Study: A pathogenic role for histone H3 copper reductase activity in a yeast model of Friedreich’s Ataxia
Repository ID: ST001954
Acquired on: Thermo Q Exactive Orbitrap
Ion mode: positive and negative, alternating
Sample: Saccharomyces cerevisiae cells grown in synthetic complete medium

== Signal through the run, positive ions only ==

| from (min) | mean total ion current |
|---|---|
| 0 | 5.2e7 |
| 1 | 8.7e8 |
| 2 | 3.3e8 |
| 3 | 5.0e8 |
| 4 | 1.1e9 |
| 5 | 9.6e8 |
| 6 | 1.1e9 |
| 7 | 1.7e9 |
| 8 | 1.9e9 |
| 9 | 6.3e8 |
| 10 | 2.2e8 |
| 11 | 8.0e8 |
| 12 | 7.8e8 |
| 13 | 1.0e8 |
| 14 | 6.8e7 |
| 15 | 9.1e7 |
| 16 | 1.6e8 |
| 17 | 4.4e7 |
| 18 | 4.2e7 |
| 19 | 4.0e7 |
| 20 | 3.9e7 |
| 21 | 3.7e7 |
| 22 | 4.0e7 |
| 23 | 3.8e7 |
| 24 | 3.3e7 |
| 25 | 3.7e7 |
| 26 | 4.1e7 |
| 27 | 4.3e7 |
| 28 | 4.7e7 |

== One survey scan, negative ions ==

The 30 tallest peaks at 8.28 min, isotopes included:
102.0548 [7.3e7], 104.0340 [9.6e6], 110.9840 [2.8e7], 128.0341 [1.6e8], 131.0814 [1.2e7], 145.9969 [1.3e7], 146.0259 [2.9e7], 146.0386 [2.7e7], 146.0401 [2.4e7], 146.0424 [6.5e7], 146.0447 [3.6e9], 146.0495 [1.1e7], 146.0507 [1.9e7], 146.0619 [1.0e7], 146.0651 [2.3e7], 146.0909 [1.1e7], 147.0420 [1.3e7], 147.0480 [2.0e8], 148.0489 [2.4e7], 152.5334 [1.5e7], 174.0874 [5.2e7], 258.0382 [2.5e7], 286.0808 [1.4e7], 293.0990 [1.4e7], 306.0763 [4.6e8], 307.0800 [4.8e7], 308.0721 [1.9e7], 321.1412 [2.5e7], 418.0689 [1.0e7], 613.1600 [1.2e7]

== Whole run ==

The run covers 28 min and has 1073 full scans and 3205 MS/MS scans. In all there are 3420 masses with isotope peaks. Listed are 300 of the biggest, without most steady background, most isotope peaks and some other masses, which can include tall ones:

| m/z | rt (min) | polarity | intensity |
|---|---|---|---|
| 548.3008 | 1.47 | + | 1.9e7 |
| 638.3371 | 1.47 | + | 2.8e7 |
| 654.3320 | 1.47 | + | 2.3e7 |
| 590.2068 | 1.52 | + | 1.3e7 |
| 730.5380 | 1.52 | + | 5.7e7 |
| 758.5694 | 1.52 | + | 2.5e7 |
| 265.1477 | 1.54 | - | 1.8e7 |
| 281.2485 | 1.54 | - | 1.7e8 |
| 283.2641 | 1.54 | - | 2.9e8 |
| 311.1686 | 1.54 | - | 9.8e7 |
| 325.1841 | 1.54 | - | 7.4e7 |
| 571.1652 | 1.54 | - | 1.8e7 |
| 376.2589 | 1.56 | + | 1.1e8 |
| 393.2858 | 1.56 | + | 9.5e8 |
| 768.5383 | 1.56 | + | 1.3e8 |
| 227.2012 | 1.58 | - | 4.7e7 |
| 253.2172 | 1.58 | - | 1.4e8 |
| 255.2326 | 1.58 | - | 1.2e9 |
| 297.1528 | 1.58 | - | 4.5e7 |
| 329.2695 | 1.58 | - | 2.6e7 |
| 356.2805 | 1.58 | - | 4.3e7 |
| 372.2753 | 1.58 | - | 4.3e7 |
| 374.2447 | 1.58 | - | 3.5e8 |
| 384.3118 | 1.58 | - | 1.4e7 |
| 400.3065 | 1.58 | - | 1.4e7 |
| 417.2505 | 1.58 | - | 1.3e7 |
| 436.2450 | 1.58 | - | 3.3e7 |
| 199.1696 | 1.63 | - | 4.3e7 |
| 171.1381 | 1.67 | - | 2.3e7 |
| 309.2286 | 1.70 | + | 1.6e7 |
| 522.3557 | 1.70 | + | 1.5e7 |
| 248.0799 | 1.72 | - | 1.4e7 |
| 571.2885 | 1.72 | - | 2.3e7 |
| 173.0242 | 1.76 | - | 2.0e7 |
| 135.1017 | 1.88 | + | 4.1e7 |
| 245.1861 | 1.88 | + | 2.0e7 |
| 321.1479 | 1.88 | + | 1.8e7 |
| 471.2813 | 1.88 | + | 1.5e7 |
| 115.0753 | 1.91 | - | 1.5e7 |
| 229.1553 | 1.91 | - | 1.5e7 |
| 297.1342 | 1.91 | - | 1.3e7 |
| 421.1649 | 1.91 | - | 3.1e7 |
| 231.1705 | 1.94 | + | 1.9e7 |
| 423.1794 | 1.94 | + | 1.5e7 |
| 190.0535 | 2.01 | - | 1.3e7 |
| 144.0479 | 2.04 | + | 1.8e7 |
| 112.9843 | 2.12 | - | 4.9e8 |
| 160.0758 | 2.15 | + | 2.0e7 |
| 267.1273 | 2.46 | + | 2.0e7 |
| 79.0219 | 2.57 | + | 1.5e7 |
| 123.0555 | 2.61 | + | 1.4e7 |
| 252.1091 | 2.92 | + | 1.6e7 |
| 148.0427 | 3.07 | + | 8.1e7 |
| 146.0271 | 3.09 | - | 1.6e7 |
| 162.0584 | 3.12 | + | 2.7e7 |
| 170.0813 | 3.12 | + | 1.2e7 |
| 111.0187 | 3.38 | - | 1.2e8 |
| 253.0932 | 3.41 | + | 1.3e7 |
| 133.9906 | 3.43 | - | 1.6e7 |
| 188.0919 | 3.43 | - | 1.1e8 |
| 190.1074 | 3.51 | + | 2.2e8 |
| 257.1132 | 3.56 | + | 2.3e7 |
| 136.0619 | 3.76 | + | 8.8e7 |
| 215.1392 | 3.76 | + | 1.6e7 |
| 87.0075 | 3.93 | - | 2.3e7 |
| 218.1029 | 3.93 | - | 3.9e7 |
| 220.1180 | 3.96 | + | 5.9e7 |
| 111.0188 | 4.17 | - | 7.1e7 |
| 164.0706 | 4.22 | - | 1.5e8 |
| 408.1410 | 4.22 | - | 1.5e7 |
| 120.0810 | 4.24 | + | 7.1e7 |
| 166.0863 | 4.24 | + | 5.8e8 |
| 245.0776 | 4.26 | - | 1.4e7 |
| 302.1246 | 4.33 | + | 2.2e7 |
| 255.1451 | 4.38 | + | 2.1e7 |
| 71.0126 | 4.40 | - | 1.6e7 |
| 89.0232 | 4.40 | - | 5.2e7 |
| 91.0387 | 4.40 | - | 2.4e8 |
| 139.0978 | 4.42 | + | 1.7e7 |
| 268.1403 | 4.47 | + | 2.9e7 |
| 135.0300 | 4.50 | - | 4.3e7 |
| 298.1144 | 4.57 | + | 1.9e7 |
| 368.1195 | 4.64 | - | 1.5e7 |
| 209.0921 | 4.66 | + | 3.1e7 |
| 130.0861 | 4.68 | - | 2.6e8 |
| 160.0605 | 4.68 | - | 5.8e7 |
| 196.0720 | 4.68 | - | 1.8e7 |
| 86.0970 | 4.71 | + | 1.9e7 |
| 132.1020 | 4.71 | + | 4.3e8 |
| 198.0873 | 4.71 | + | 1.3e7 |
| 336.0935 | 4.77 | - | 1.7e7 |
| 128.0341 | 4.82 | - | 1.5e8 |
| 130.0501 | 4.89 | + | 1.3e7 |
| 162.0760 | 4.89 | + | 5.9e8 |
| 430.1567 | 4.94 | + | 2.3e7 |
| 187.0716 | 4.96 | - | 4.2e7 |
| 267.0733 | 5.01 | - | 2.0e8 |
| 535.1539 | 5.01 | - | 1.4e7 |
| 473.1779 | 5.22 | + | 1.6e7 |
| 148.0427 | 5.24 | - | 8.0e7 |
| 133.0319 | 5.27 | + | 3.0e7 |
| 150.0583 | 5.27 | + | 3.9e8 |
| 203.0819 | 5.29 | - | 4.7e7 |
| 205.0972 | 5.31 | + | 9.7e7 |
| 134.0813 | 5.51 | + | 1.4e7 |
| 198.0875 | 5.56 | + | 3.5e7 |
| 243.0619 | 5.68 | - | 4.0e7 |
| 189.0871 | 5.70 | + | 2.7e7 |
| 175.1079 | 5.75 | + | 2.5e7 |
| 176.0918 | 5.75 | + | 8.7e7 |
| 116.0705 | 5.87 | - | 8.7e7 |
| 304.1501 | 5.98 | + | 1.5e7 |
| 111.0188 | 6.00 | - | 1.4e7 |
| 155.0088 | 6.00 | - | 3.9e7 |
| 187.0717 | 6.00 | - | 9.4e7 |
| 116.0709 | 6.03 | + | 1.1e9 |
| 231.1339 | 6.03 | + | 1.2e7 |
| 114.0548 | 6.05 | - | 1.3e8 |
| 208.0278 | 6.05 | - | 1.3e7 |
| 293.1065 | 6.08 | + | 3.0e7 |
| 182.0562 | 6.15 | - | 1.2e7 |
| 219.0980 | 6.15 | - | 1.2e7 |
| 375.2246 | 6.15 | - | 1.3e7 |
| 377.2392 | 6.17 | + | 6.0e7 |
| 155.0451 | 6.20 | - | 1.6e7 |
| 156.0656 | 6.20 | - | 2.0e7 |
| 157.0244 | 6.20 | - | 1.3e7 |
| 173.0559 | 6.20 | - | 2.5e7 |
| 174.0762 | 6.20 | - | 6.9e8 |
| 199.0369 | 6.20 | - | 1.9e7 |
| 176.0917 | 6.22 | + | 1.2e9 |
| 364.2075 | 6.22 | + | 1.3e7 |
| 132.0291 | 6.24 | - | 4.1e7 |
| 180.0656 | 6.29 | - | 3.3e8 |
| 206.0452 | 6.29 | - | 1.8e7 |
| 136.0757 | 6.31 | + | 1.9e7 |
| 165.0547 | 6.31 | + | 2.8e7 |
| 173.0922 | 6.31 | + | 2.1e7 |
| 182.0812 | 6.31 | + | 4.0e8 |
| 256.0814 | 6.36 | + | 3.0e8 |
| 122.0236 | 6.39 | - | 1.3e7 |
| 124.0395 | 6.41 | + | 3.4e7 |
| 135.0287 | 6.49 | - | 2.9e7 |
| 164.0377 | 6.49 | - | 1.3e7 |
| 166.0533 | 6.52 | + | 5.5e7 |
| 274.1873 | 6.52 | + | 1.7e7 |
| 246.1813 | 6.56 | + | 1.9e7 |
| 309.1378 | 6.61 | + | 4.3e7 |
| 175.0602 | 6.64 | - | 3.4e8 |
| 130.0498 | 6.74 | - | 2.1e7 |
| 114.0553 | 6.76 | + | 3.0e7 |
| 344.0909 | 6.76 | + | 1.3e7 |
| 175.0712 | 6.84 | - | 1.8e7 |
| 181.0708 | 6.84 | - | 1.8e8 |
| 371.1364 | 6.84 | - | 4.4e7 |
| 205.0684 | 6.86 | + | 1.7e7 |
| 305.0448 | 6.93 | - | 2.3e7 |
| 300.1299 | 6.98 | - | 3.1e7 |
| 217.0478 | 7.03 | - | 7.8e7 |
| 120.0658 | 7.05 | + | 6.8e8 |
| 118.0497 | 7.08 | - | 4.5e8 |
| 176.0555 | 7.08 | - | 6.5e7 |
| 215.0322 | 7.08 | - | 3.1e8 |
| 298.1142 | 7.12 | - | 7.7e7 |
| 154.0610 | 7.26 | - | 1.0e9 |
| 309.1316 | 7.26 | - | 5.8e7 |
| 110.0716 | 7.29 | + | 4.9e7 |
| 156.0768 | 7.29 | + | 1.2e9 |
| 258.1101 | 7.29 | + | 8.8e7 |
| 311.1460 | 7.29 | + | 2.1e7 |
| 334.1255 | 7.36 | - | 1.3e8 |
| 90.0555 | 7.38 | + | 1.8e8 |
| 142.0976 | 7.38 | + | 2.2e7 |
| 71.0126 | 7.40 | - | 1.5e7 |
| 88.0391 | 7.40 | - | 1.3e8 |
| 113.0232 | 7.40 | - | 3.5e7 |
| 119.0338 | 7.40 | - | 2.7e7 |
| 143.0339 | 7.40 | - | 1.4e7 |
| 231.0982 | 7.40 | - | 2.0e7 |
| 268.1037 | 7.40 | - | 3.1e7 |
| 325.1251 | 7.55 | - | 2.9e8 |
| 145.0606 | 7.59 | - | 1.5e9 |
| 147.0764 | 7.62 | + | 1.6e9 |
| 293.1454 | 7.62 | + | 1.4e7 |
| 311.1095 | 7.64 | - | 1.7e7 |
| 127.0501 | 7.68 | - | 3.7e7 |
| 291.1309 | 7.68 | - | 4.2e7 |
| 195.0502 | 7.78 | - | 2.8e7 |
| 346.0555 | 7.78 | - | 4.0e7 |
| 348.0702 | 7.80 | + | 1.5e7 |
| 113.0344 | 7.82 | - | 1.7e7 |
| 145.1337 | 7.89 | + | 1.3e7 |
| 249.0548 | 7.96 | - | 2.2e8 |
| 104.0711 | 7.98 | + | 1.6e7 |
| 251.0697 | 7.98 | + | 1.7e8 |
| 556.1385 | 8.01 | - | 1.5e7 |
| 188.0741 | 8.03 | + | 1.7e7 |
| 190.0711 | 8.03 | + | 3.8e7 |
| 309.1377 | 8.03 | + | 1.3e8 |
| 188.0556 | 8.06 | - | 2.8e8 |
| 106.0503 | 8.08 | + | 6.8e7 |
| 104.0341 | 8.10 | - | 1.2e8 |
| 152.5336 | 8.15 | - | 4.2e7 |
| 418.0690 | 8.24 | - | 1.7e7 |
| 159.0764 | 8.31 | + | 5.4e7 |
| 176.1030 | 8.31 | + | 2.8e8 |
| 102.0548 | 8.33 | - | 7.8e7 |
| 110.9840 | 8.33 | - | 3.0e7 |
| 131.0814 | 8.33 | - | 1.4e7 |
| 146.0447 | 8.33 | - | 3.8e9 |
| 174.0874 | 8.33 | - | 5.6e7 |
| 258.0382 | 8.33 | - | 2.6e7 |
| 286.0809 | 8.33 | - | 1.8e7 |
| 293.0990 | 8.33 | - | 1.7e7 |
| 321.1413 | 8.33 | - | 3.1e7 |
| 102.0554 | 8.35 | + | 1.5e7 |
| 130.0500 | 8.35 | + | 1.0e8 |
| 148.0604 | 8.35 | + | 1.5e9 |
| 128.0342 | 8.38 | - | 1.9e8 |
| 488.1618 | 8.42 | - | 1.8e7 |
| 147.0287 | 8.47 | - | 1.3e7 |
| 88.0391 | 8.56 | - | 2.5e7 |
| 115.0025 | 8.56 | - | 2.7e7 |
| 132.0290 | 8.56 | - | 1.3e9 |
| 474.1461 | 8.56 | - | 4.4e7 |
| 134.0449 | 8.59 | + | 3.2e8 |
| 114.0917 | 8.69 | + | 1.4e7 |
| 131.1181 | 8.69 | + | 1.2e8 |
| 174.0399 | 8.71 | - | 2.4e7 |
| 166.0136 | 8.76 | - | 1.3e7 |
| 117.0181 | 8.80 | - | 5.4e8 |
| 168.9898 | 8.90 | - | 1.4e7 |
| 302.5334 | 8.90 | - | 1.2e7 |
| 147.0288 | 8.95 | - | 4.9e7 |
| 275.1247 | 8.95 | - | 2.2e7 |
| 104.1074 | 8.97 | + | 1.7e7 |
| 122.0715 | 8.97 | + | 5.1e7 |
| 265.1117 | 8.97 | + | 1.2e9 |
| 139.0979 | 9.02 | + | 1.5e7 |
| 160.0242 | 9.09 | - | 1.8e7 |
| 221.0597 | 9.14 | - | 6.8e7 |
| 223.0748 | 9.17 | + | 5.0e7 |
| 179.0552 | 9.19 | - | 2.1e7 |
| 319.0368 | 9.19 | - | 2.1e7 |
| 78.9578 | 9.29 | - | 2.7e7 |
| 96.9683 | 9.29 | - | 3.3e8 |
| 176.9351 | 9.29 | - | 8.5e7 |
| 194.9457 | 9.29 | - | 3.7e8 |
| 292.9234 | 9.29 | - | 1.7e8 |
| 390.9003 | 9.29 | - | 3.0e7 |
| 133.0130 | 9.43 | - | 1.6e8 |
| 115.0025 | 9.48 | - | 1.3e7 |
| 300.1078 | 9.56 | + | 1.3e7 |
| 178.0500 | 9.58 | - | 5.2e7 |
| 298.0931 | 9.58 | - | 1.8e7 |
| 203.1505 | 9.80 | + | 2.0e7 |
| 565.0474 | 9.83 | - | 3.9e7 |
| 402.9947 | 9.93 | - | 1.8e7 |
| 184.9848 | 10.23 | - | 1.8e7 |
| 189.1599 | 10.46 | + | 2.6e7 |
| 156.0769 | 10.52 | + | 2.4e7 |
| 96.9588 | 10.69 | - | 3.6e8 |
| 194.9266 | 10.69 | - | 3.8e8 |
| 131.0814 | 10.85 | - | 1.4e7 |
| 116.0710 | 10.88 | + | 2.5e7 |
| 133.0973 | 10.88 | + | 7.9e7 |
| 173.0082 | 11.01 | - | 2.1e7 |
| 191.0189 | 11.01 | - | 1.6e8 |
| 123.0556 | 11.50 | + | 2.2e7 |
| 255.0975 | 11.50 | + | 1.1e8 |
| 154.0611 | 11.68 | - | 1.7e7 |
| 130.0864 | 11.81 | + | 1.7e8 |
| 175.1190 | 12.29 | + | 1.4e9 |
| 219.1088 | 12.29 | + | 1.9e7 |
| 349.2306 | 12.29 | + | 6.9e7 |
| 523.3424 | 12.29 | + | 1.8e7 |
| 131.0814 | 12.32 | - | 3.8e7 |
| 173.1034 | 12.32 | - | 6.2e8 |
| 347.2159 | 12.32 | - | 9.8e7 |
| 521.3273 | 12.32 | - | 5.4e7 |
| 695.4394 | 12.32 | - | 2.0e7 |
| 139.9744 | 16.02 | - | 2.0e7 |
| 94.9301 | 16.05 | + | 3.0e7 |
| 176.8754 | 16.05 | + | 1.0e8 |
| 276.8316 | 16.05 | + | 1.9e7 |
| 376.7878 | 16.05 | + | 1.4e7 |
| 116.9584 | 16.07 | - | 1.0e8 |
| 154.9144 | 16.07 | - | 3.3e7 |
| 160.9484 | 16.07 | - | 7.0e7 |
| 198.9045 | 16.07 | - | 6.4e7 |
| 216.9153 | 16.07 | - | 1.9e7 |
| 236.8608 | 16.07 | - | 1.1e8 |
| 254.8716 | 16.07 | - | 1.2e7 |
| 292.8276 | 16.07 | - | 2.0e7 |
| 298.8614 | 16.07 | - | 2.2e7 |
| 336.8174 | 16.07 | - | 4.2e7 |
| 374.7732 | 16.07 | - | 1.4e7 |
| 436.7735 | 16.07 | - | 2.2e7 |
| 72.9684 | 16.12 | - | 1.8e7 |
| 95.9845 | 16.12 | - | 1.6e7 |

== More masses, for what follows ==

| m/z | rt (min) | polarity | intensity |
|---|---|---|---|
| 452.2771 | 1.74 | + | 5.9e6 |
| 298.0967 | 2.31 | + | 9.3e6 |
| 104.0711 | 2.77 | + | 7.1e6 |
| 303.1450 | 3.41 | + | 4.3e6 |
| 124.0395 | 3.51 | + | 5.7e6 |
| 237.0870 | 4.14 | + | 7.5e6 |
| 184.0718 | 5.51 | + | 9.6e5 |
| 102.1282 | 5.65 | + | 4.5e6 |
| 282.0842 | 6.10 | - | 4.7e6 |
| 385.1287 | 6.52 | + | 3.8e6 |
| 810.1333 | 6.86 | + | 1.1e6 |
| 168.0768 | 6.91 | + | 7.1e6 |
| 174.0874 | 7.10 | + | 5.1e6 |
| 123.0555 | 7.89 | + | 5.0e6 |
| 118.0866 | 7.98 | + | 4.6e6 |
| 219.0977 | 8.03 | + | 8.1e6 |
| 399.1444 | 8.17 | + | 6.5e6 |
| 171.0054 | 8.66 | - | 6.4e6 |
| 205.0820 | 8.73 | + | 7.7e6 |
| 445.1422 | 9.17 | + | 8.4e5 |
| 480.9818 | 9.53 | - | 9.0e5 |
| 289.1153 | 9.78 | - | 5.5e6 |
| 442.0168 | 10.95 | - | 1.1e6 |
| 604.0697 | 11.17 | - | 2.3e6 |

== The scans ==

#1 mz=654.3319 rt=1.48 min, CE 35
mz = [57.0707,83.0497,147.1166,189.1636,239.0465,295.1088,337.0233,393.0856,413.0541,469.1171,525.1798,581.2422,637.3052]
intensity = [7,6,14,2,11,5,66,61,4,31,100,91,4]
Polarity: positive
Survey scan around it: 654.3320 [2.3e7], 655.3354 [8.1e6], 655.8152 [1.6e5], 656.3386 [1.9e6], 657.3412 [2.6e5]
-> [M+NH4]+ of C33H50O8P2, probably CC(C)(C)c1ccc(OP2(=O)OCC3(CO2)COP(=O)(Oc2ccc(C(C)(C)C)cc2C(C)(C)C)OC3)c(C(C)(C)C)c1. Estimated probability 0.72.
Ranked candidates for C33H50O8P2 [M+NH4]+: CC(C)(C)c1ccc(OP2(=O)OCC3(CO2)COP(=O)(Oc2ccc(C(C)(C)C)cc2C(C)(C)C)OC3)c(C(C)(C)C)c1 (0.72); none of these (0.28)
Assigned peaks: 581.2422: C29H43O8P2+; 525.1798: C25H35O8P2+; 469.1171: C21H27O8P2+; 393.0856: C15H23O8P2+; 337.0233: C11H15O8P2+; 295.1088: C15H20O4P+; 239.0465: C11H12O4P+; 147.1166: C11H15+; 83.0497: C5H7O+; 57.0707: C4H9+

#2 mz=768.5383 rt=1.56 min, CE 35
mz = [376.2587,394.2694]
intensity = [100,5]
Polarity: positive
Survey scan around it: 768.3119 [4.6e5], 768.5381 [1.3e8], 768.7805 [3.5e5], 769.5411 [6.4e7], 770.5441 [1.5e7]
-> [2M+NH4]+ of C21H33N3O3, probably CC(C)(C)C(=O)Nc1cc(NC(=O)C(C)(C)C)cc(NC(=O)C(C)(C)C)c1. Another ion of the same compound would help confirm this. Estimated probability 0.71.
Assigned peaks: 394.2694: C21H36N3O4+; 376.2587: C21H34N3O3+

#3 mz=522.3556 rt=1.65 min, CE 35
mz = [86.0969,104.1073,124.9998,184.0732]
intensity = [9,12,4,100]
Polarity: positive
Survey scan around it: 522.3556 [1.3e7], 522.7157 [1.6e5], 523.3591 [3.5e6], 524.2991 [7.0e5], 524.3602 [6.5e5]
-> LPC 18:1, C26H52NO7P, [M+H]+; lysophosphatidylcholine by its class-specific fragments. Double-bond position and branching are not determined.
Assigned peaks: 184.0732: C5H15NO4P+; 124.9998: C2H6O4P+; 104.1073: C5H14NO+; 86.0969: C5H12N+

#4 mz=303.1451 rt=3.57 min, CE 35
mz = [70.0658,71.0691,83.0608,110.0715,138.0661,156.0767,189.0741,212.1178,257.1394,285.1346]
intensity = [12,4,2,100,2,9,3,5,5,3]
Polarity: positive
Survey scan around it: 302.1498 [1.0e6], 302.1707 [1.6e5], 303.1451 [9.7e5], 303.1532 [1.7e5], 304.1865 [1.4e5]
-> Tentatively Histidinyl-Phenylalanine, NC(Cc1cnc[nH]1)C(=O)NC(Cc1ccccc1)C(=O)O or a related isomer (C15H18N4O3, [M+H]+). Estimated probability 0.52. Likely class: Carboxylic acids and derivatives.
Ranked candidates for C15H18N4O3 [M+H]+: Histidinyl-Phenylalanine, NC(Cc1cnc[nH]1)C(=O)NC(Cc1ccccc1)C(=O)O (0.34); Phe-his, NC(Cc1ccccc1)C(=O)NC(Cc1cnc[nH]1)C(=O)O (0.05); none of these (0.61)
Assigned peaks: 257.1394: C14H17N4O+; 212.1178: C13H14N3+; 156.0767: C6H10N3O2+; 110.0715: C5H8N3+; 70.0658: C4H8N+

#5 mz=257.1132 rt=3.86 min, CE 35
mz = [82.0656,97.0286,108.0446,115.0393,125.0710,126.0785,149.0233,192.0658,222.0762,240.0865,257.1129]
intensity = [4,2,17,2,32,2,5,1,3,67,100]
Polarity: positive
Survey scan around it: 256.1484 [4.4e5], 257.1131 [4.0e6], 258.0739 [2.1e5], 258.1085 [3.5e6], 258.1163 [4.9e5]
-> Tentatively 1-(beta-Ribofuranosyl)-1,4-dihydronicotinamide, NC(=O)C1=CN(C2OC(CO)C(O)C2O)C=CC1 (C11H16N2O5, [M+H]+). Estimated probability 0.59.
Ranked candidates for C11H16N2O5 [M+H]+: 1-(beta-Ribofuranosyl)-1,4-dihydronicotinamide, NC(=O)C1=CN(C2OC(CO)C(O)C2O)C=CC1 (0.59); NC(=O)C1=CN(C2(O)COC(CO)C2O)C=CC1 (0.03); none of these (0.38)
Assigned peaks: 257.1129: precursor; 240.0865: C11H14NO5+; 222.0762: C11H12NO4+; 149.0233: C8H5O3+; 125.0710: C6H9N2O+; 108.0446: C6H6NO+; 82.0656: C5H8N+

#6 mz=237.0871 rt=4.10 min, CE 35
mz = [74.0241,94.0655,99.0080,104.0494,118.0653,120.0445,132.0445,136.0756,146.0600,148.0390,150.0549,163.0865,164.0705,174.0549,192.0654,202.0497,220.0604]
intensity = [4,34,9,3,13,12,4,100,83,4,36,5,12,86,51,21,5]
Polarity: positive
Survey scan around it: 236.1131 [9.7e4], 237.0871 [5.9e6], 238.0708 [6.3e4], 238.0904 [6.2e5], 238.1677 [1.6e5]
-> Level 2: Formylkynurenine | C11H12N2O4 | [M+H]+ | NC(CC(=O)c1ccccc1NC=O)C(=O)O. (Organic oxygen compounds / Organooxygen compounds).
Assigned peaks: 220.0604: C11H10NO4+; 202.0497: C11H8NO3+; 192.0654: C10H10NO3+; 174.0549: C10H8NO2+; 164.0705: C9H10NO2+; 163.0865: C9H11N2O+; 150.0549: C8H8NO2+; 148.0390: C8H6NO2+; 146.0600: C9H8NO+; 136.0756: C8H10NO+; 132.0445: C8H6NO+; 120.0445: C7H6NO+; 118.0653: C8H8N+; 104.0494: C7H6N+; 99.0080: C4H3O3+; 94.0655: C6H8N+; 74.0241: C2H4NO2+

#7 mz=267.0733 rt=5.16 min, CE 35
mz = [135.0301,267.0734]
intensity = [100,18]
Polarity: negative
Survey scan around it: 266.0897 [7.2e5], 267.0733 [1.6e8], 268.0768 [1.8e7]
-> Tentatively Inosine, O=c1nc[nH]c2c1ncn2C1OC(CO)C(O)C1O (C10H12N4O5, [M-H]-). A better scan would help confirm this. Estimated probability 0.68.
Ranked candidates for C10H12N4O5 [M-H]-: Inosine, O=c1nc[nH]c2c1ncn2C1OC(CO)C(O)C1O (0.68); Allopurinol riboside, OCC1OC(n2ncc3c(O)ncnc32)C(O)C1O (0.05); none of these (0.27)
Assigned peaks: 267.0734: precursor; 135.0301: C4H7O5-

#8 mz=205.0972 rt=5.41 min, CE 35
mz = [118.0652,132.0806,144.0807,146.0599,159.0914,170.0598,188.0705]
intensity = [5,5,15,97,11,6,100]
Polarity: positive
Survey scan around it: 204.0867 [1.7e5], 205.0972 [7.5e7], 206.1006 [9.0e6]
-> Putatively Tryptophan (C11H12N2O2, [M+H]+): NC(Cc1c[nH]c2ccccc12)C(=O)O Ambiguous: O=C(O)CNCc1c[nH]c2ccccc12 fits too.
Assigned peaks: 188.0705: C11H10NO2+; 170.0598: C11H8NO+; 159.0914: C10H11N2+; 146.0599: C9H8NO+; 144.0807: C10H10N+; 132.0806: C9H10N+; 118.0652: C8H8N+

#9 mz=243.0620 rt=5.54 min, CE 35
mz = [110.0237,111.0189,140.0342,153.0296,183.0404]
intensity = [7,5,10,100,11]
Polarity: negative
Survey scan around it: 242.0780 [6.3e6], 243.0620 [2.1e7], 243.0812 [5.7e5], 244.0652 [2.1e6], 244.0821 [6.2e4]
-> [M-H]- of Pseudouridine (C9H12N2O6); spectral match. OCC1OC(c2cnc(O)nc2O)C(O)C1O. (Nucleoside and nucleotide analogues).
Assigned peaks: 183.0404: C7H7N2O4-

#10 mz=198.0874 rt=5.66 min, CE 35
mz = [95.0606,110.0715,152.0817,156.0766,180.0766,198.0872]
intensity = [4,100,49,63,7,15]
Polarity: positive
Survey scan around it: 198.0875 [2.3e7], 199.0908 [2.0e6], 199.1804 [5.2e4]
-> [M+H]+ of N-Acetylhistidine (C8H11N3O3); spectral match. O=C(O)C(Cc1cnc[nH]1)NC(C)=O No standard was run, so an isomer is possible.
Assigned peaks: 198.0872: precursor; 180.0766: C8H10N3O2+; 156.0766: C6H10N3O2+; 152.0817: C7H10N3O+; 110.0715: C5H8N3+ histidine immonium; 95.0606: C5H7N2+

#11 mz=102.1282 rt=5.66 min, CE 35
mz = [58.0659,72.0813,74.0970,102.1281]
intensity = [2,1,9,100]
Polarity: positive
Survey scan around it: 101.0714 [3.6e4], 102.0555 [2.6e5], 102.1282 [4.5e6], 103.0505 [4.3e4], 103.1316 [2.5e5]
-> [M+H]+ of C6H15N, probably Triethylamine, CCN(CC)CC. Estimated probability 0.77. Likely class: Organonitrogen compounds.
Ranked candidates for C6H15N [M+H]+: Triethylamine, CCN(CC)CC (0.77); none of these (0.23)
Assigned peaks: 102.1281: precursor; 74.0970: C4H12N+; 72.0813: C4H10N+; 58.0659: C3H8N+

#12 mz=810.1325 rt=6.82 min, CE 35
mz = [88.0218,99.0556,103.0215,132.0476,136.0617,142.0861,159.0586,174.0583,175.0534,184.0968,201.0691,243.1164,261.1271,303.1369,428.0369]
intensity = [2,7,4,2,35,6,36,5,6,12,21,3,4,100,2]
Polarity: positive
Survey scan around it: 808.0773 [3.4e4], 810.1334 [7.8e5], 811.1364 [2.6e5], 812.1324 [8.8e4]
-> Formula C23H38N7O17P3S, ion [M+H]+. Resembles Acetyl-CoA (OP(=O)(OCC(C)(C)C(O)C(O)=NCCC(O)=NCCSC(C)=O)OP(=O)(O)OCC1OC(n2cnc3c(N)ncnc32)C(O)C1OP(=O)(O)O) but not peak for peak; possibly an isomer.
Assigned peaks: 159.0586: C6H11N2OS+; 136.0617: C5H6N5+

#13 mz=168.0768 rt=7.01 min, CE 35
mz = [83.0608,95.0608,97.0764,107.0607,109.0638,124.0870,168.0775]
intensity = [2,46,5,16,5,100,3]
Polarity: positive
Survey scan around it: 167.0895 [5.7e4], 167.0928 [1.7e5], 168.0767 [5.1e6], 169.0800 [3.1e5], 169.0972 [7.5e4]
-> [M+H]+ of C7H9N3O2: Spinacine, O=C(O)C1Cc2[nH]cnc2CN1. Estimated probability 0.97.
Ranked candidates for C7H9N3O2 [M+H]+: Spinacine, O=C(O)C1Cc2[nH]cnc2CN1 (0.97); none of these (0.03)
Assigned peaks: 168.0775: precursor; 124.0870: C6H10N3+; 107.0607: C6H7N2+; 97.0764: C5H9N2+; 95.0608: C5H7N2+

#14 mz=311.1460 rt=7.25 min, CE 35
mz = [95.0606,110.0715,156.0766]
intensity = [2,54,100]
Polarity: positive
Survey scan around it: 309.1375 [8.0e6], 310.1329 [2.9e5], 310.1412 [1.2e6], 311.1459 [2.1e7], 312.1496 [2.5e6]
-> [2M+H]+ of C6H9N3O2, probably histidine, NC(Cc1c[nH]cn1)C(=O)O. Estimated probability 0.85. Likely class: Carboxylic acids and derivatives. Another ion of the same compound would help confirm this.
Assigned peaks: 156.0766: C6H10N3O2+; 110.0715: C5H8N3+ histidine immonium

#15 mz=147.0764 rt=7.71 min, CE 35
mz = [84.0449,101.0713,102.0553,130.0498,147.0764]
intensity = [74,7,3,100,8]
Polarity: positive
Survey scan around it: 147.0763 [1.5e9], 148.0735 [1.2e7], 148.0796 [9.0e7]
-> Neutral formula C5H10N2O3 ([M+H]+); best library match Glutamine, SMILES N=C(O)CCC(N)C(=O)O.
Assigned peaks: 147.0764: precursor; 130.0498: C5H8NO3+; 102.0553: C4H8NO2+; 101.0713: C4H9N2O+; 84.0449: C4H6NO+

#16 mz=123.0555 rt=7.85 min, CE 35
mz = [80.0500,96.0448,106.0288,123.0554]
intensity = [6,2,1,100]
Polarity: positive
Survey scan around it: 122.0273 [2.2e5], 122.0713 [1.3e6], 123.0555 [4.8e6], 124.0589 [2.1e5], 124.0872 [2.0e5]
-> Likely Nicotinamide, NC(=O)c1cccnc1 or a close isomer (C6H6N2O, [M+H]+). Estimated probability 0.76. Likely class: Pyridines and derivatives.
Ranked candidates for C6H6N2O [M+H]+: Nicotinamide, NC(=O)c1cccnc1 (0.46); none of these (0.54)
Assigned peaks: 123.0554: precursor; 106.0288: C6H4NO+; 96.0448: C5H6NO+; 80.0500: C5H6N+

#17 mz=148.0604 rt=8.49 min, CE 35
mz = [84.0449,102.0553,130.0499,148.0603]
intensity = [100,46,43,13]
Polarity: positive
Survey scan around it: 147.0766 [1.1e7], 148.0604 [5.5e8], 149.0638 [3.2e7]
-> glutamic acid, C5H9NO4, [M+H]+, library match (level 2). SMILES NC(CCC(=O)O)C(=O)O No standard was run, so an isomer is possible. Compound class: Organic acids and derivatives / Carboxylic acids and derivatives.
Assigned peaks: 148.0603: precursor; 130.0499: C5H8NO3+; 102.0553: C4H8NO2+; 84.0449: C4H6NO+

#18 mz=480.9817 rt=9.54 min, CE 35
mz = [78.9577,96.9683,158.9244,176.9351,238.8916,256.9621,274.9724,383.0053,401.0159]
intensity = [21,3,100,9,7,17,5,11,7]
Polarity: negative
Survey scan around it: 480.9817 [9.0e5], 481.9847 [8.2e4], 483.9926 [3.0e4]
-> Tentatively TTP, Cc1cn(C2CC(O)C(COP(=O)(O)OP(=O)(O)OP(=O)(O)O)O2)c(=O)[nH]c1=O (C10H17N2O14P3, [M-H]-). Some main peaks are unassigned, so the spectrum may be mixed.

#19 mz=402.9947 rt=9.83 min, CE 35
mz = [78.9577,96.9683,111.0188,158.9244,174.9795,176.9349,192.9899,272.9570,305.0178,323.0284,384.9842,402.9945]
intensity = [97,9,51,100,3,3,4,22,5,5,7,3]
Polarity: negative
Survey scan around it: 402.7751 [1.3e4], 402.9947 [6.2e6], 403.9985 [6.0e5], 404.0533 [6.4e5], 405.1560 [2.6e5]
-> Tentatively Uridine 5'-diphosphate, O=c1ccn(C2OC(COP(=O)(O)OP(=O)(O)O)C(O)C2O)c(=O)[nH]1 (C9H14N2O12P2, [M-H]-).

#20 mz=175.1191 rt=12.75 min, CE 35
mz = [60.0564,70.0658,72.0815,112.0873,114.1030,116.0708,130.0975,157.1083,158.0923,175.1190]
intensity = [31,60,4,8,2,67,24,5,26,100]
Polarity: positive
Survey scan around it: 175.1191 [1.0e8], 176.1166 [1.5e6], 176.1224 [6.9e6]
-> Neutral formula C6H14N4O2 ([M+H]+); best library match Arginine, SMILES N=C(N)NCCCC(N)C(=O)O. Compound class: Organic acids and derivatives > Carboxylic acids and derivatives.
Assigned peaks: 175.1190: precursor; 158.0923: C6H12N3O2+; 157.1083: C6H13N4O+; 130.0975: C5H12N3O+; 116.0708: C5H10NO2+; 114.1030: C5H12N3+; 112.0873: C5H10N3+; 72.0815: C4H10N+; 70.0658: C4H8N+

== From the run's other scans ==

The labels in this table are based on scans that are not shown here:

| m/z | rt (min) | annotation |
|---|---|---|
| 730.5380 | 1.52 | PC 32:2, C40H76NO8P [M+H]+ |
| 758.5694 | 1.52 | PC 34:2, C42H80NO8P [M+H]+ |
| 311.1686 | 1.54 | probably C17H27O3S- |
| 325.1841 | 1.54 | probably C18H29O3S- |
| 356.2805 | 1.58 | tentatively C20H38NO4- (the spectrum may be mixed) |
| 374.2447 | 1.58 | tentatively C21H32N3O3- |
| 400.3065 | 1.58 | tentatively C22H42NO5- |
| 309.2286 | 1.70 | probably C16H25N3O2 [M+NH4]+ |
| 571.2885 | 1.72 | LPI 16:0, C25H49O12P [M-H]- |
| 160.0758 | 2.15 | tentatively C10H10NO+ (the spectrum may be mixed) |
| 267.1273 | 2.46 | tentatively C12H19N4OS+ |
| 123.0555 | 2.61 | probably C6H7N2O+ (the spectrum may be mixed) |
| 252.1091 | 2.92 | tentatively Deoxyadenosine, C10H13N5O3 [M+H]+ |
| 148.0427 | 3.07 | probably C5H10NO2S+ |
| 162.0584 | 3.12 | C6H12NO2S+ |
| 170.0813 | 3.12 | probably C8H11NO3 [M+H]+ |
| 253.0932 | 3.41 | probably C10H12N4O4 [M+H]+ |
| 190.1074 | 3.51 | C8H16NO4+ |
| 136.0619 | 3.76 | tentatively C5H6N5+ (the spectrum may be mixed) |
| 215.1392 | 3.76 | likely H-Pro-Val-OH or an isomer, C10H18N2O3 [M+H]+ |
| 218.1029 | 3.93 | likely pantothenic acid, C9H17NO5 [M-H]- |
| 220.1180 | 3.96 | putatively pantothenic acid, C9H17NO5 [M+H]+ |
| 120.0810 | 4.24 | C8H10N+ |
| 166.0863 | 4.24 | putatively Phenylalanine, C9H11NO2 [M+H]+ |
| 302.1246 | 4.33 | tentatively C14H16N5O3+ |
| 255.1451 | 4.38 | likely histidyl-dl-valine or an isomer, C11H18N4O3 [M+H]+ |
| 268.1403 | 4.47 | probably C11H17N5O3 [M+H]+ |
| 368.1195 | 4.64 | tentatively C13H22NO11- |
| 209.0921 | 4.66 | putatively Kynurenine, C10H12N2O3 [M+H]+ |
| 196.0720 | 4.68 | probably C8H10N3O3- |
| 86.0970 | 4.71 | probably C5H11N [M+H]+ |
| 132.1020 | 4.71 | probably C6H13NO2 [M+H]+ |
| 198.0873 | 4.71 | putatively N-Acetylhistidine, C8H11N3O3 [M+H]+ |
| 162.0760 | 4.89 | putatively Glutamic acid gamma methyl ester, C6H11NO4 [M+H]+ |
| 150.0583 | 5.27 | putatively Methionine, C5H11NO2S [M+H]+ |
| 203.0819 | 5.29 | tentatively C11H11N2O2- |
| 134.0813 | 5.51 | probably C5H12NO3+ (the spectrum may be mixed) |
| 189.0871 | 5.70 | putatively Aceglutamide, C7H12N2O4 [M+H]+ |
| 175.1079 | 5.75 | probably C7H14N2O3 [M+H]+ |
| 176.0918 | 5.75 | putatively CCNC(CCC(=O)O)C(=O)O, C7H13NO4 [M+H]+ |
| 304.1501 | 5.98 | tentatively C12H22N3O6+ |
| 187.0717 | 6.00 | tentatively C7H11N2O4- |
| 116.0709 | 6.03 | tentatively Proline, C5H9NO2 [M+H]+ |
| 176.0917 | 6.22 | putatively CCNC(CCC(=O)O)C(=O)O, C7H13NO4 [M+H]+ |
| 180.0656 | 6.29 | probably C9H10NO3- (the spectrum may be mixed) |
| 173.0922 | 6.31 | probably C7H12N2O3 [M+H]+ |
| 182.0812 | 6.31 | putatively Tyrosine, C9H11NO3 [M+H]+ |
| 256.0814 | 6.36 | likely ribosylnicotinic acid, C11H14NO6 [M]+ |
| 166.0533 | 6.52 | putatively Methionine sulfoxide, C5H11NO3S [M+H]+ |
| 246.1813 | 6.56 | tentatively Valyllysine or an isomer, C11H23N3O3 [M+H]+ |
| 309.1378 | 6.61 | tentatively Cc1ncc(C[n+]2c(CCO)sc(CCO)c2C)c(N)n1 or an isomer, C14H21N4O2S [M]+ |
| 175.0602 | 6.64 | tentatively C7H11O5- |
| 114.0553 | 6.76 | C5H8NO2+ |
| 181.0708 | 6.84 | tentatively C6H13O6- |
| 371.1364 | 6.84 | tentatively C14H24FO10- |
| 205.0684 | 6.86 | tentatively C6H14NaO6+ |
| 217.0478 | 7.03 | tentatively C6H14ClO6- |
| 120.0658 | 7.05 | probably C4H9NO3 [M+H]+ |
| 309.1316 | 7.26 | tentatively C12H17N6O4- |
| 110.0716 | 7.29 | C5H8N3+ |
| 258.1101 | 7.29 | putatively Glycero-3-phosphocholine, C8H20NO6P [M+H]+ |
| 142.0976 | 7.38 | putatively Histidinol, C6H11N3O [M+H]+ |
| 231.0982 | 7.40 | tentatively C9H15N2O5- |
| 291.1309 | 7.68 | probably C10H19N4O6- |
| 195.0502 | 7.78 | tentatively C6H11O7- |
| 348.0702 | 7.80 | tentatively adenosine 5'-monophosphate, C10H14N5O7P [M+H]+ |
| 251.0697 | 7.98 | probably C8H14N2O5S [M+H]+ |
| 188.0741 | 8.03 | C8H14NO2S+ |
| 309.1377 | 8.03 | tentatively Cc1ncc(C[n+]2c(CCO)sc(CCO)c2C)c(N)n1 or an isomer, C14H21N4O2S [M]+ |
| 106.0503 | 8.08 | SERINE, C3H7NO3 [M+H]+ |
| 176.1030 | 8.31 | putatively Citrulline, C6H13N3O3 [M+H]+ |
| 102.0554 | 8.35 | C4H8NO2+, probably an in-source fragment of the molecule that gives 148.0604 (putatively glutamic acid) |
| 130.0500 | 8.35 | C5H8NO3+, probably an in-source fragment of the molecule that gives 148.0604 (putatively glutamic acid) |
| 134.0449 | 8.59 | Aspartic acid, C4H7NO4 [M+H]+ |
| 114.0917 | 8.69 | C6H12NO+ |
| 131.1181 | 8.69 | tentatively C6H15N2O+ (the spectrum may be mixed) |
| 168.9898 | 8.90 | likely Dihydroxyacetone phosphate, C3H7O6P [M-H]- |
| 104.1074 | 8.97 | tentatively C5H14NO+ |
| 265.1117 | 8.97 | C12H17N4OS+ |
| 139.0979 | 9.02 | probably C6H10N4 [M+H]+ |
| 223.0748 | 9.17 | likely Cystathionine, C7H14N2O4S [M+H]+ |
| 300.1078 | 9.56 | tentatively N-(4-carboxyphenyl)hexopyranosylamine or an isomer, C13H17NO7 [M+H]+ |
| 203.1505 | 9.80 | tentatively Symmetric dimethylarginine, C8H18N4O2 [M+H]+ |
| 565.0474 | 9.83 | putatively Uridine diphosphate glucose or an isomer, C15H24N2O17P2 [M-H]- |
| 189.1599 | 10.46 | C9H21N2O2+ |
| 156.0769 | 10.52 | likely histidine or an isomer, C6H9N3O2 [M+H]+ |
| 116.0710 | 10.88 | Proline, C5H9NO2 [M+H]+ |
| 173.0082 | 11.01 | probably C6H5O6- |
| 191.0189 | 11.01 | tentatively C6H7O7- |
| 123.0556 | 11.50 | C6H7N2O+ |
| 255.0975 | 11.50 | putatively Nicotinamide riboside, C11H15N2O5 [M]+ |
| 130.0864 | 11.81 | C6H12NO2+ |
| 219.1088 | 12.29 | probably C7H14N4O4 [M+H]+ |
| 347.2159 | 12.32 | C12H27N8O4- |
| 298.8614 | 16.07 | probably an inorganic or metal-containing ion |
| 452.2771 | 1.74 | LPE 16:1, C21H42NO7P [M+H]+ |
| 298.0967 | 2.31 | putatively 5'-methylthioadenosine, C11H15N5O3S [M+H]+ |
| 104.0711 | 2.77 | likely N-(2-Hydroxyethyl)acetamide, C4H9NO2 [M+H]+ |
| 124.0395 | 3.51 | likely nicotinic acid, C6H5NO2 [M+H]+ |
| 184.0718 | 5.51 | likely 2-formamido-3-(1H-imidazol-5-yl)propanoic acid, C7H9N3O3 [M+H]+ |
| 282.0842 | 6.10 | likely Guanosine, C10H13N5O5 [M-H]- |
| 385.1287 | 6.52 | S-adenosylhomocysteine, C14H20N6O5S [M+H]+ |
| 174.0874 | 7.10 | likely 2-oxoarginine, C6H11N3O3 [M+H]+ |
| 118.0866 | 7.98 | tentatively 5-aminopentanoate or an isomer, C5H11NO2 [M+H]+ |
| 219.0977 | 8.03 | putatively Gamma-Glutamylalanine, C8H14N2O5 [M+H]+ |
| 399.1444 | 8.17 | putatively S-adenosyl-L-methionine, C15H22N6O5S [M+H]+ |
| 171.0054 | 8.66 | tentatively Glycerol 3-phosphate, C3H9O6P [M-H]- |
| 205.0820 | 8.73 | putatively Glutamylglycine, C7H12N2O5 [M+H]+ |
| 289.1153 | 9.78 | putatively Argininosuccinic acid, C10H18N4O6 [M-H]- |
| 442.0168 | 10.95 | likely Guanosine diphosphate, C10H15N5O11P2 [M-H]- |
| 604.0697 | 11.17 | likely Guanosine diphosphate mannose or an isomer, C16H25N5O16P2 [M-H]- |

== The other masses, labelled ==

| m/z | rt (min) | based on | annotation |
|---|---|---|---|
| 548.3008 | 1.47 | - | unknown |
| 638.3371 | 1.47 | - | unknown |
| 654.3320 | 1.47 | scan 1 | likely CC(C)(C)c1ccc(OP2(=O)OCC3(CO2)COP(=O)(Oc2ccc(C(C)(C)C)cc2C(C)(C)C)OC3)c(C(C)(C)C)c1, C33H50O8P2 [M+NH4]+, usually a lab contaminant |
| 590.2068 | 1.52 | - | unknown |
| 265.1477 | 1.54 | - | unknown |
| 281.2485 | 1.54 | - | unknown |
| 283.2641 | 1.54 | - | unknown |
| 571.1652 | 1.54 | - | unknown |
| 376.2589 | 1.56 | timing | probably [M+H]+ of the molecule that gives 768.5383 (C21H33N3O3), usually a lab contaminant |
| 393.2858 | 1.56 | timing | probably [M+NH4]+ of the molecule that gives 768.5383 (C21H33N3O3), usually a lab contaminant |
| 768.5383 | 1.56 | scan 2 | likely CC(C)(C)C(=O)Nc1cc(NC(=O)C(C)(C)C)cc(NC(=O)C(C)(C)C)c1, C21H33N3O3 [2M+NH4]+, usually a lab contaminant |
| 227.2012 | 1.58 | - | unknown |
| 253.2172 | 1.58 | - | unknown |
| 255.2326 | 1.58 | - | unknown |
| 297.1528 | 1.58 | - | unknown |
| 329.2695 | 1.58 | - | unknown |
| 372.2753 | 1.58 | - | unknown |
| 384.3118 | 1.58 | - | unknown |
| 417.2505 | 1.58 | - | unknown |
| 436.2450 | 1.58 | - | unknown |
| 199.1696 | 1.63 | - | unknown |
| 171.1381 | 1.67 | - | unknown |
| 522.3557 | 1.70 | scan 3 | LPC 18:1, C26H52NO7P [M+H]+ |
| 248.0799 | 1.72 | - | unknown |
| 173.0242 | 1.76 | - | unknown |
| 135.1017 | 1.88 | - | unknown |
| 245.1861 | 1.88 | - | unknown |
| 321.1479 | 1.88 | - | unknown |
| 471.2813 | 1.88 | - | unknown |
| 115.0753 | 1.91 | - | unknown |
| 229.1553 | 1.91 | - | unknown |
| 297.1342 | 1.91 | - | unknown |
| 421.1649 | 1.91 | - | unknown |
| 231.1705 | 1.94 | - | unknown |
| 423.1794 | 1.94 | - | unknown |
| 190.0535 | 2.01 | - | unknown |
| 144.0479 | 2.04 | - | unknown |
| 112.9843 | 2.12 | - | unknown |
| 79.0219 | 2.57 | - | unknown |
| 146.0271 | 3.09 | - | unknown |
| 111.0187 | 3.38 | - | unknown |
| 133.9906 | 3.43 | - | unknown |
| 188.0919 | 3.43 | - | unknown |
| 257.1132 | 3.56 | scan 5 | tentatively 1-(beta-Ribofuranosyl)-1,4-dihydronicotinamide, C11H16N2O5 [M+H]+ |
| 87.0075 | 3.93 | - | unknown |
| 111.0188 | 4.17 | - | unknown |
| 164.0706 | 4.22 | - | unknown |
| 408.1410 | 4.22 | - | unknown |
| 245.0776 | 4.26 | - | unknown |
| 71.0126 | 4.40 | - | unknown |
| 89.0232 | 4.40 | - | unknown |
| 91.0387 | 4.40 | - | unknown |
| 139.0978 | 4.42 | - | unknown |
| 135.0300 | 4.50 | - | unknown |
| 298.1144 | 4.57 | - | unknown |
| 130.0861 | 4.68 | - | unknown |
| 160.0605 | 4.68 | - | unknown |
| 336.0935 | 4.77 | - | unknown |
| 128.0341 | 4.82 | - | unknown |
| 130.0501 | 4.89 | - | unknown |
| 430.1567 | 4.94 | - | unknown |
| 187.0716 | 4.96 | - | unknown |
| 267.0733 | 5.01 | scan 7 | tentatively Inosine, C10H12N4O5 [M-H]- |
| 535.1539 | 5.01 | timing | probably [2M-H]- of the molecule that gives 267.0733 (tentatively Inosine) |
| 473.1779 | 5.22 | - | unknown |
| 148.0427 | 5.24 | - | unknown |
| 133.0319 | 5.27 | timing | probably [M+H-NH3]+ of the molecule that gives 150.0583 (putatively Methionine) |
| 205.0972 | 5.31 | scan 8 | putatively Tryptophan or an isomer, C11H12N2O2 [M+H]+ |
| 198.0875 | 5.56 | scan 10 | putatively N-Acetylhistidine, C8H11N3O3 [M+H]+ |
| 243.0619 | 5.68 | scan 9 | putatively Pseudouridine, C9H12N2O6 [M-H]- |
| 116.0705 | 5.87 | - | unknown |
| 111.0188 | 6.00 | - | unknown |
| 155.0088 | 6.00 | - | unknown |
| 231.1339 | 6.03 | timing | probably [2M+H]+ of the molecule that gives 116.0709 (tentatively Proline) |
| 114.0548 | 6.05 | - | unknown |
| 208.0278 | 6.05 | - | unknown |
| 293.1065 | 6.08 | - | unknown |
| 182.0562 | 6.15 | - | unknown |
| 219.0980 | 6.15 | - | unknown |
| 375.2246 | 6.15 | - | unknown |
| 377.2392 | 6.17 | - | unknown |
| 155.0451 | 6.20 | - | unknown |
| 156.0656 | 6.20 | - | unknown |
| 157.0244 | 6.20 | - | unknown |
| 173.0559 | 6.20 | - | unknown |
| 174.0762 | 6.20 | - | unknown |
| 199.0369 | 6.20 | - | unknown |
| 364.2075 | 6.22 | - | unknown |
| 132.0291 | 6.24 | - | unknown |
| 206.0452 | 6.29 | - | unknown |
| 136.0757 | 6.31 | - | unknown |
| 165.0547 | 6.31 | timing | probably [M+H-NH3]+ of the molecule that gives 182.0812 (putatively Tyrosine) |
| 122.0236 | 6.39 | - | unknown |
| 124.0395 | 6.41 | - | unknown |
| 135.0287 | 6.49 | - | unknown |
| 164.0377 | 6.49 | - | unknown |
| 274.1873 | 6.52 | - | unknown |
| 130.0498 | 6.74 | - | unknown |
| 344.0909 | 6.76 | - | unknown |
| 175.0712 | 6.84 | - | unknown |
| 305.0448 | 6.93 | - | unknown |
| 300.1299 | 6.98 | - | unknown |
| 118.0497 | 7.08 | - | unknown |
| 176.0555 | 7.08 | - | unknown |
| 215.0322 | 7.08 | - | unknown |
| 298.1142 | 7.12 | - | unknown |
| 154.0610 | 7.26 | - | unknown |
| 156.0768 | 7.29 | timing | probably [M+H]+ of the molecule that gives 311.1460 (likely histidine) |
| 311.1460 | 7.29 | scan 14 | likely histidine, C6H9N3O2 [2M+H]+ |
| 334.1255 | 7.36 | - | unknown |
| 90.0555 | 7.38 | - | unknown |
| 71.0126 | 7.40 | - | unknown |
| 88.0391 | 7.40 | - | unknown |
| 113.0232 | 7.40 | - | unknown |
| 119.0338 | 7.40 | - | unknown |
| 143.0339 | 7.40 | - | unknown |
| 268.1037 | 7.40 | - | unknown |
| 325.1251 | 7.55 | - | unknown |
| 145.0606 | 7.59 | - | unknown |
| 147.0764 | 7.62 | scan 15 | putatively Glutamine, C5H10N2O3 [M+H]+ |
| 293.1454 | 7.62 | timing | probably [2M+H]+ of the molecule that gives 147.0764 (putatively Glutamine) |
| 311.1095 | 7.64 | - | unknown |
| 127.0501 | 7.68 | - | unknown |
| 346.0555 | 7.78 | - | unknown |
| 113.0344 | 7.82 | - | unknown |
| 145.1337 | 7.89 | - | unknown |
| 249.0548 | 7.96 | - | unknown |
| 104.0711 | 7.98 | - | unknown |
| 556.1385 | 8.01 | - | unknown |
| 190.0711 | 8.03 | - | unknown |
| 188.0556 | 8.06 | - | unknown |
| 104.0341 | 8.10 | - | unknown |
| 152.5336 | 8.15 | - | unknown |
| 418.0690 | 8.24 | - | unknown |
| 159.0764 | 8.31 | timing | probably [M+H-NH3]+ of the molecule that gives 176.1030 (putatively Citrulline) |
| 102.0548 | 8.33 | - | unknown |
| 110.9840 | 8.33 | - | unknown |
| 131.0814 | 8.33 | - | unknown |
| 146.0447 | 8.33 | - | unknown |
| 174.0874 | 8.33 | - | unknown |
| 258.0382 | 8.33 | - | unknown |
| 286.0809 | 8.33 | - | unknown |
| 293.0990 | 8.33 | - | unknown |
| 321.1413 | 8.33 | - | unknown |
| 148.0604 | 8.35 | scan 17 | putatively glutamic acid, C5H9NO4 [M+H]+ |
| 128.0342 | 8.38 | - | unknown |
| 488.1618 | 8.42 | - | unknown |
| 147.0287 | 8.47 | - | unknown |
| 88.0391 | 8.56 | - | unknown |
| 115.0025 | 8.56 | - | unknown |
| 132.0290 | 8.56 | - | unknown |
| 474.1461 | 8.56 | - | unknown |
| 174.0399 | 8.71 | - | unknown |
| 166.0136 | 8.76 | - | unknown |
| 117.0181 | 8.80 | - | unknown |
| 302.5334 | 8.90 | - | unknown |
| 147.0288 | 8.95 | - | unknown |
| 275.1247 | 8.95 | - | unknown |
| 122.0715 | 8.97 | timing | probably [M+H-NH3]+ of the molecule that gives 139.0979 (C6H10N4) |
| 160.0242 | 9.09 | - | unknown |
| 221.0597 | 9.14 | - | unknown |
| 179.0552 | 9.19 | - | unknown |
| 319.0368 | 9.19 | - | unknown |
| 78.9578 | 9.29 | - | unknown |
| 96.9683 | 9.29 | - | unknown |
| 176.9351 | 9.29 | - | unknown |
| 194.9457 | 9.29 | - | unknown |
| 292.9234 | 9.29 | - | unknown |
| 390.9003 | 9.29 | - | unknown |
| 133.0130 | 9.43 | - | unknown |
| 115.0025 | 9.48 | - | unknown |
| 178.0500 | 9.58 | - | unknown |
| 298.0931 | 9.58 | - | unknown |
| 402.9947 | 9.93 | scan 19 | tentatively Uridine 5'-diphosphate, C9H14N2O12P2 [M-H]- |
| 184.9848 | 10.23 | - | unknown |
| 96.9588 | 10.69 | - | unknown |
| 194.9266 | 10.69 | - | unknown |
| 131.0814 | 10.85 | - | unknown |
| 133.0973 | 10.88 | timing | probably [M+NH4]+ of the molecule that gives 116.0710 (Proline) |
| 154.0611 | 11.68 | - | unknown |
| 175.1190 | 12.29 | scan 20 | putatively Arginine, C6H14N4O2 [M+H]+ |
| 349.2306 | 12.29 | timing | probably [2M+H]+ of the molecule that gives 175.1190 (putatively Arginine) |
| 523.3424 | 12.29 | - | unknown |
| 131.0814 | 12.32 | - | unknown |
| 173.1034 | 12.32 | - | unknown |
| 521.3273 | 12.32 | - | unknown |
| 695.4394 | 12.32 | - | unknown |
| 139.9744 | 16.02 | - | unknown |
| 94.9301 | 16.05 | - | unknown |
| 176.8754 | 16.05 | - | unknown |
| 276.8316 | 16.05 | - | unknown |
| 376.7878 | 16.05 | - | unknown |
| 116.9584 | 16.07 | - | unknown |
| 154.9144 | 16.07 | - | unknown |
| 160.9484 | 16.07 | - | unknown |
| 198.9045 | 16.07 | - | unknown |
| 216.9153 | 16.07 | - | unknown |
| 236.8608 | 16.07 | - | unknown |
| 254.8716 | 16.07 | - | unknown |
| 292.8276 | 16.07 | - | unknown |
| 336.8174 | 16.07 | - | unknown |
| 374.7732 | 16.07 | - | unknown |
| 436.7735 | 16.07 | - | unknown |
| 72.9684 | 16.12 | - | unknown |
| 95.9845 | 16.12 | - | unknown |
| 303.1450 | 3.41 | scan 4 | tentatively Histidinyl-Phenylalanine or an isomer, C15H18N4O3 [M+H]+ |
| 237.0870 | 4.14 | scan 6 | putatively Formylkynurenine, C11H12N2O4 [M+H]+ |
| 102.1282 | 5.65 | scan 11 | likely Triethylamine, C6H15N [M+H]+, usually a lab contaminant |
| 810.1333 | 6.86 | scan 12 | tentatively Acetyl-CoA or an isomer, C23H38N7O17P3S [M+H]+ |
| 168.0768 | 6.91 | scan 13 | Spinacine, C7H9N3O2 [M+H]+ |
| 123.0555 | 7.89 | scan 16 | likely Nicotinamide or an isomer, C6H6N2O [M+H]+ |
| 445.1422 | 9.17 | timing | probably [2M+H]+ of the molecule that gives 223.0748 (likely Cystathionine) |
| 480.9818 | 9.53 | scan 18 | tentatively TTP, C10H17N2O14P3 [M-H]- (the spectrum may be mixed) |

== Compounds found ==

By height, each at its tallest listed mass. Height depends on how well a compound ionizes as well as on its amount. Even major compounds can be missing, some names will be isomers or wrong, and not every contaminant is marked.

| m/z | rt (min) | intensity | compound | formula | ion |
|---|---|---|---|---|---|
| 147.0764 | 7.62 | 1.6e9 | putatively Glutamine | C5H10N2O3 | [M+H]+ |
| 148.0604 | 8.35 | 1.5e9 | putatively glutamic acid | C5H9NO4 | [M+H]+ |
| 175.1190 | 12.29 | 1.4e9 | putatively Arginine | C6H14N4O2 | [M+H]+ |
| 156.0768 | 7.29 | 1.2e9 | likely histidine | C6H9N3O2 | probably [M+H]+ |
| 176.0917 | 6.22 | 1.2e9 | putatively CCNC(CCC(=O)O)C(=O)O | C7H13NO4 | [M+H]+ |
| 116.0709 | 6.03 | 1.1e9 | tentatively Proline | C5H9NO2 | [M+H]+ |
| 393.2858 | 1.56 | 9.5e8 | likely CC(C)(C)C(=O)Nc1cc(NC(=O)C(C)(C)C)cc(NC(=O)C(C)(C)C)c1, usually a lab contaminant | C21H33N3O3 | probably [M+NH4]+ |
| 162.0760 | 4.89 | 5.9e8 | putatively Glutamic acid gamma methyl ester | C6H11NO4 | [M+H]+ |
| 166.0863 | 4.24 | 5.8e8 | putatively Phenylalanine | C9H11NO2 | [M+H]+ |
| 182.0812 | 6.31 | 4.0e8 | putatively Tyrosine | C9H11NO3 | [M+H]+ |
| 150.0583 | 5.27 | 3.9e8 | putatively Methionine | C5H11NO2S | [M+H]+ |
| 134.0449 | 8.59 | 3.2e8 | Aspartic acid | C4H7NO4 | [M+H]+ |
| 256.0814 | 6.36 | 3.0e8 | likely ribosylnicotinic acid | C11H14NO6 | [M]+ |
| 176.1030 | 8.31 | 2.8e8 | putatively Citrulline | C6H13N3O3 | [M+H]+ |
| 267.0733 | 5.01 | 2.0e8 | tentatively Inosine | C10H12N4O5 | [M-H]- |
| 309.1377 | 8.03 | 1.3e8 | tentatively Cc1ncc(C[n+]2c(CCO)sc(CCO)c2C)c(N)n1 or an isomer | C14H21N4O2S | [M]+ |
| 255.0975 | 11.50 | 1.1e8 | putatively Nicotinamide riboside | C11H15N2O5 | [M]+ |
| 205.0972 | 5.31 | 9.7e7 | putatively Tryptophan or an isomer | C11H12N2O2 | [M+H]+ |
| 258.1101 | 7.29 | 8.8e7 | putatively Glycero-3-phosphocholine | C8H20NO6P | [M+H]+ |
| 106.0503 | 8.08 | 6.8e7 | SERINE | C3H7NO3 | [M+H]+ |
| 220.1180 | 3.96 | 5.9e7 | putatively pantothenic acid | C9H17NO5 | [M+H]+ |
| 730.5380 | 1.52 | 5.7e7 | PC 32:2 | C40H76NO8P | [M+H]+ |
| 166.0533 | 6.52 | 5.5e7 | putatively Methionine sulfoxide | C5H11NO3S | [M+H]+ |
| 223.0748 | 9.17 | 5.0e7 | likely Cystathionine | C7H14N2O4S | [M+H]+ |
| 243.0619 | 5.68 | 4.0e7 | putatively Pseudouridine | C9H12N2O6 | [M-H]- |
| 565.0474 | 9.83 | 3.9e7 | putatively Uridine diphosphate glucose or an isomer | C15H24N2O17P2 | [M-H]- |
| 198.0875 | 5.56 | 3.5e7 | putatively N-Acetylhistidine | C8H11N3O3 | [M+H]+ |
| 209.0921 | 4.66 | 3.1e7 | putatively Kynurenine | C10H12N2O3 | [M+H]+ |
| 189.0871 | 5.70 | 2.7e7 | putatively Aceglutamide | C7H12N2O4 | [M+H]+ |
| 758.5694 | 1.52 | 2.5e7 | PC 34:2 | C42H80NO8P | [M+H]+ |
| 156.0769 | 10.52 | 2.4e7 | likely histidine or an isomer | C6H9N3O2 | [M+H]+ |
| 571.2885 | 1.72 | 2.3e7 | LPI 16:0 | C25H49O12P | [M-H]- |
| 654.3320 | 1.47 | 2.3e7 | likely CC(C)(C)c1ccc(OP2(=O)OCC3(CO2)COP(=O)(Oc2ccc(C(C)(C)C)cc2C(C)(C)C)OC3)c(C(C)(C)C)c1, usually a lab contaminant | C33H50O8P2 | [M+NH4]+ |
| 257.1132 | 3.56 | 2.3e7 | tentatively 1-(beta-Ribofuranosyl)-1,4-dihydronicotinamide | C11H16N2O5 | [M+H]+ |
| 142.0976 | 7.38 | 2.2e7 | putatively Histidinol | C6H11N3O | [M+H]+ |
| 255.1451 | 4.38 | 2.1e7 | likely histidyl-dl-valine or an isomer | C11H18N4O3 | [M+H]+ |
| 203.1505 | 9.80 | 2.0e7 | tentatively Symmetric dimethylarginine | C8H18N4O2 | [M+H]+ |
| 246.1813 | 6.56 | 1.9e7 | tentatively Valyllysine or an isomer | C11H23N3O3 | [M+H]+ |
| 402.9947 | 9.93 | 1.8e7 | tentatively Uridine 5'-diphosphate | C9H14N2O12P2 | [M-H]- |
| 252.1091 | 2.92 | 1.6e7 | tentatively Deoxyadenosine | C10H13N5O3 | [M+H]+ |
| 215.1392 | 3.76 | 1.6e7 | likely H-Pro-Val-OH or an isomer | C10H18N2O3 | [M+H]+ |
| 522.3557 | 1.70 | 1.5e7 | LPC 18:1 | C26H52NO7P | [M+H]+ |
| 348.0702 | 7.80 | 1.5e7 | tentatively adenosine 5'-monophosphate | C10H14N5O7P | [M+H]+ |
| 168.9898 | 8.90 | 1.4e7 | likely Dihydroxyacetone phosphate | C3H7O6P | [M-H]- |
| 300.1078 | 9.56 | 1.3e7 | tentatively N-(4-carboxyphenyl)hexopyranosylamine or an isomer | C13H17NO7 | [M+H]+ |
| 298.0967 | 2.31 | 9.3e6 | putatively 5'-methylthioadenosine | C11H15N5O3S | [M+H]+ |
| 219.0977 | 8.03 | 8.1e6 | putatively Gamma-Glutamylalanine | C8H14N2O5 | [M+H]+ |
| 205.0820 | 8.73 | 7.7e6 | putatively Glutamylglycine | C7H12N2O5 | [M+H]+ |
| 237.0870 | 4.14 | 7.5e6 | putatively Formylkynurenine | C11H12N2O4 | [M+H]+ |
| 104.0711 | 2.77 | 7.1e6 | likely N-(2-Hydroxyethyl)acetamide | C4H9NO2 | [M+H]+ |
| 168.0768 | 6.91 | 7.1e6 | Spinacine | C7H9N3O2 | [M+H]+ |
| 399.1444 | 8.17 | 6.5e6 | putatively S-adenosyl-L-methionine | C15H22N6O5S | [M+H]+ |
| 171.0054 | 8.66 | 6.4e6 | tentatively Glycerol 3-phosphate | C3H9O6P | [M-H]- |
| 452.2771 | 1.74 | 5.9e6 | LPE 16:1 | C21H42NO7P | [M+H]+ |
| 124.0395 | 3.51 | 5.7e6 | likely nicotinic acid | C6H5NO2 | [M+H]+ |
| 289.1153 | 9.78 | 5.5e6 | putatively Argininosuccinic acid | C10H18N4O6 | [M-H]- |
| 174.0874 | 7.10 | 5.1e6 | likely 2-oxoarginine | C6H11N3O3 | [M+H]+ |
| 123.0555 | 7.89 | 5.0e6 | likely Nicotinamide or an isomer | C6H6N2O | [M+H]+ |
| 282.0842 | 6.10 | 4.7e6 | likely Guanosine | C10H13N5O5 | [M-H]- |
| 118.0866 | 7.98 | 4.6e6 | tentatively 5-aminopentanoate or an isomer | C5H11NO2 | [M+H]+ |
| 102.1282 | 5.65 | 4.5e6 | likely Triethylamine, usually a lab contaminant | C6H15N | [M+H]+ |
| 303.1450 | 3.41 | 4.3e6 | tentatively Histidinyl-Phenylalanine or an isomer | C15H18N4O3 | [M+H]+ |
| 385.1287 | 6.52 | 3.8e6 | S-adenosylhomocysteine | C14H20N6O5S | [M+H]+ |
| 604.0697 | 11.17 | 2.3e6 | likely Guanosine diphosphate mannose or an isomer | C16H25N5O16P2 | [M-H]- |
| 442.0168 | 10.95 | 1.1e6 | likely Guanosine diphosphate | C10H15N5O11P2 | [M-H]- |
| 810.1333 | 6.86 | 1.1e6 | tentatively Acetyl-CoA or an isomer | C23H38N7O17P3S | [M+H]+ |
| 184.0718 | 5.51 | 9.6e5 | likely 2-formamido-3-(1H-imidazol-5-yl)propanoic acid | C7H9N3O3 | [M+H]+ |
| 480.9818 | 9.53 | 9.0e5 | tentatively TTP (the spectrum may be mixed) | C10H17N2O14P3 | [M-H]- |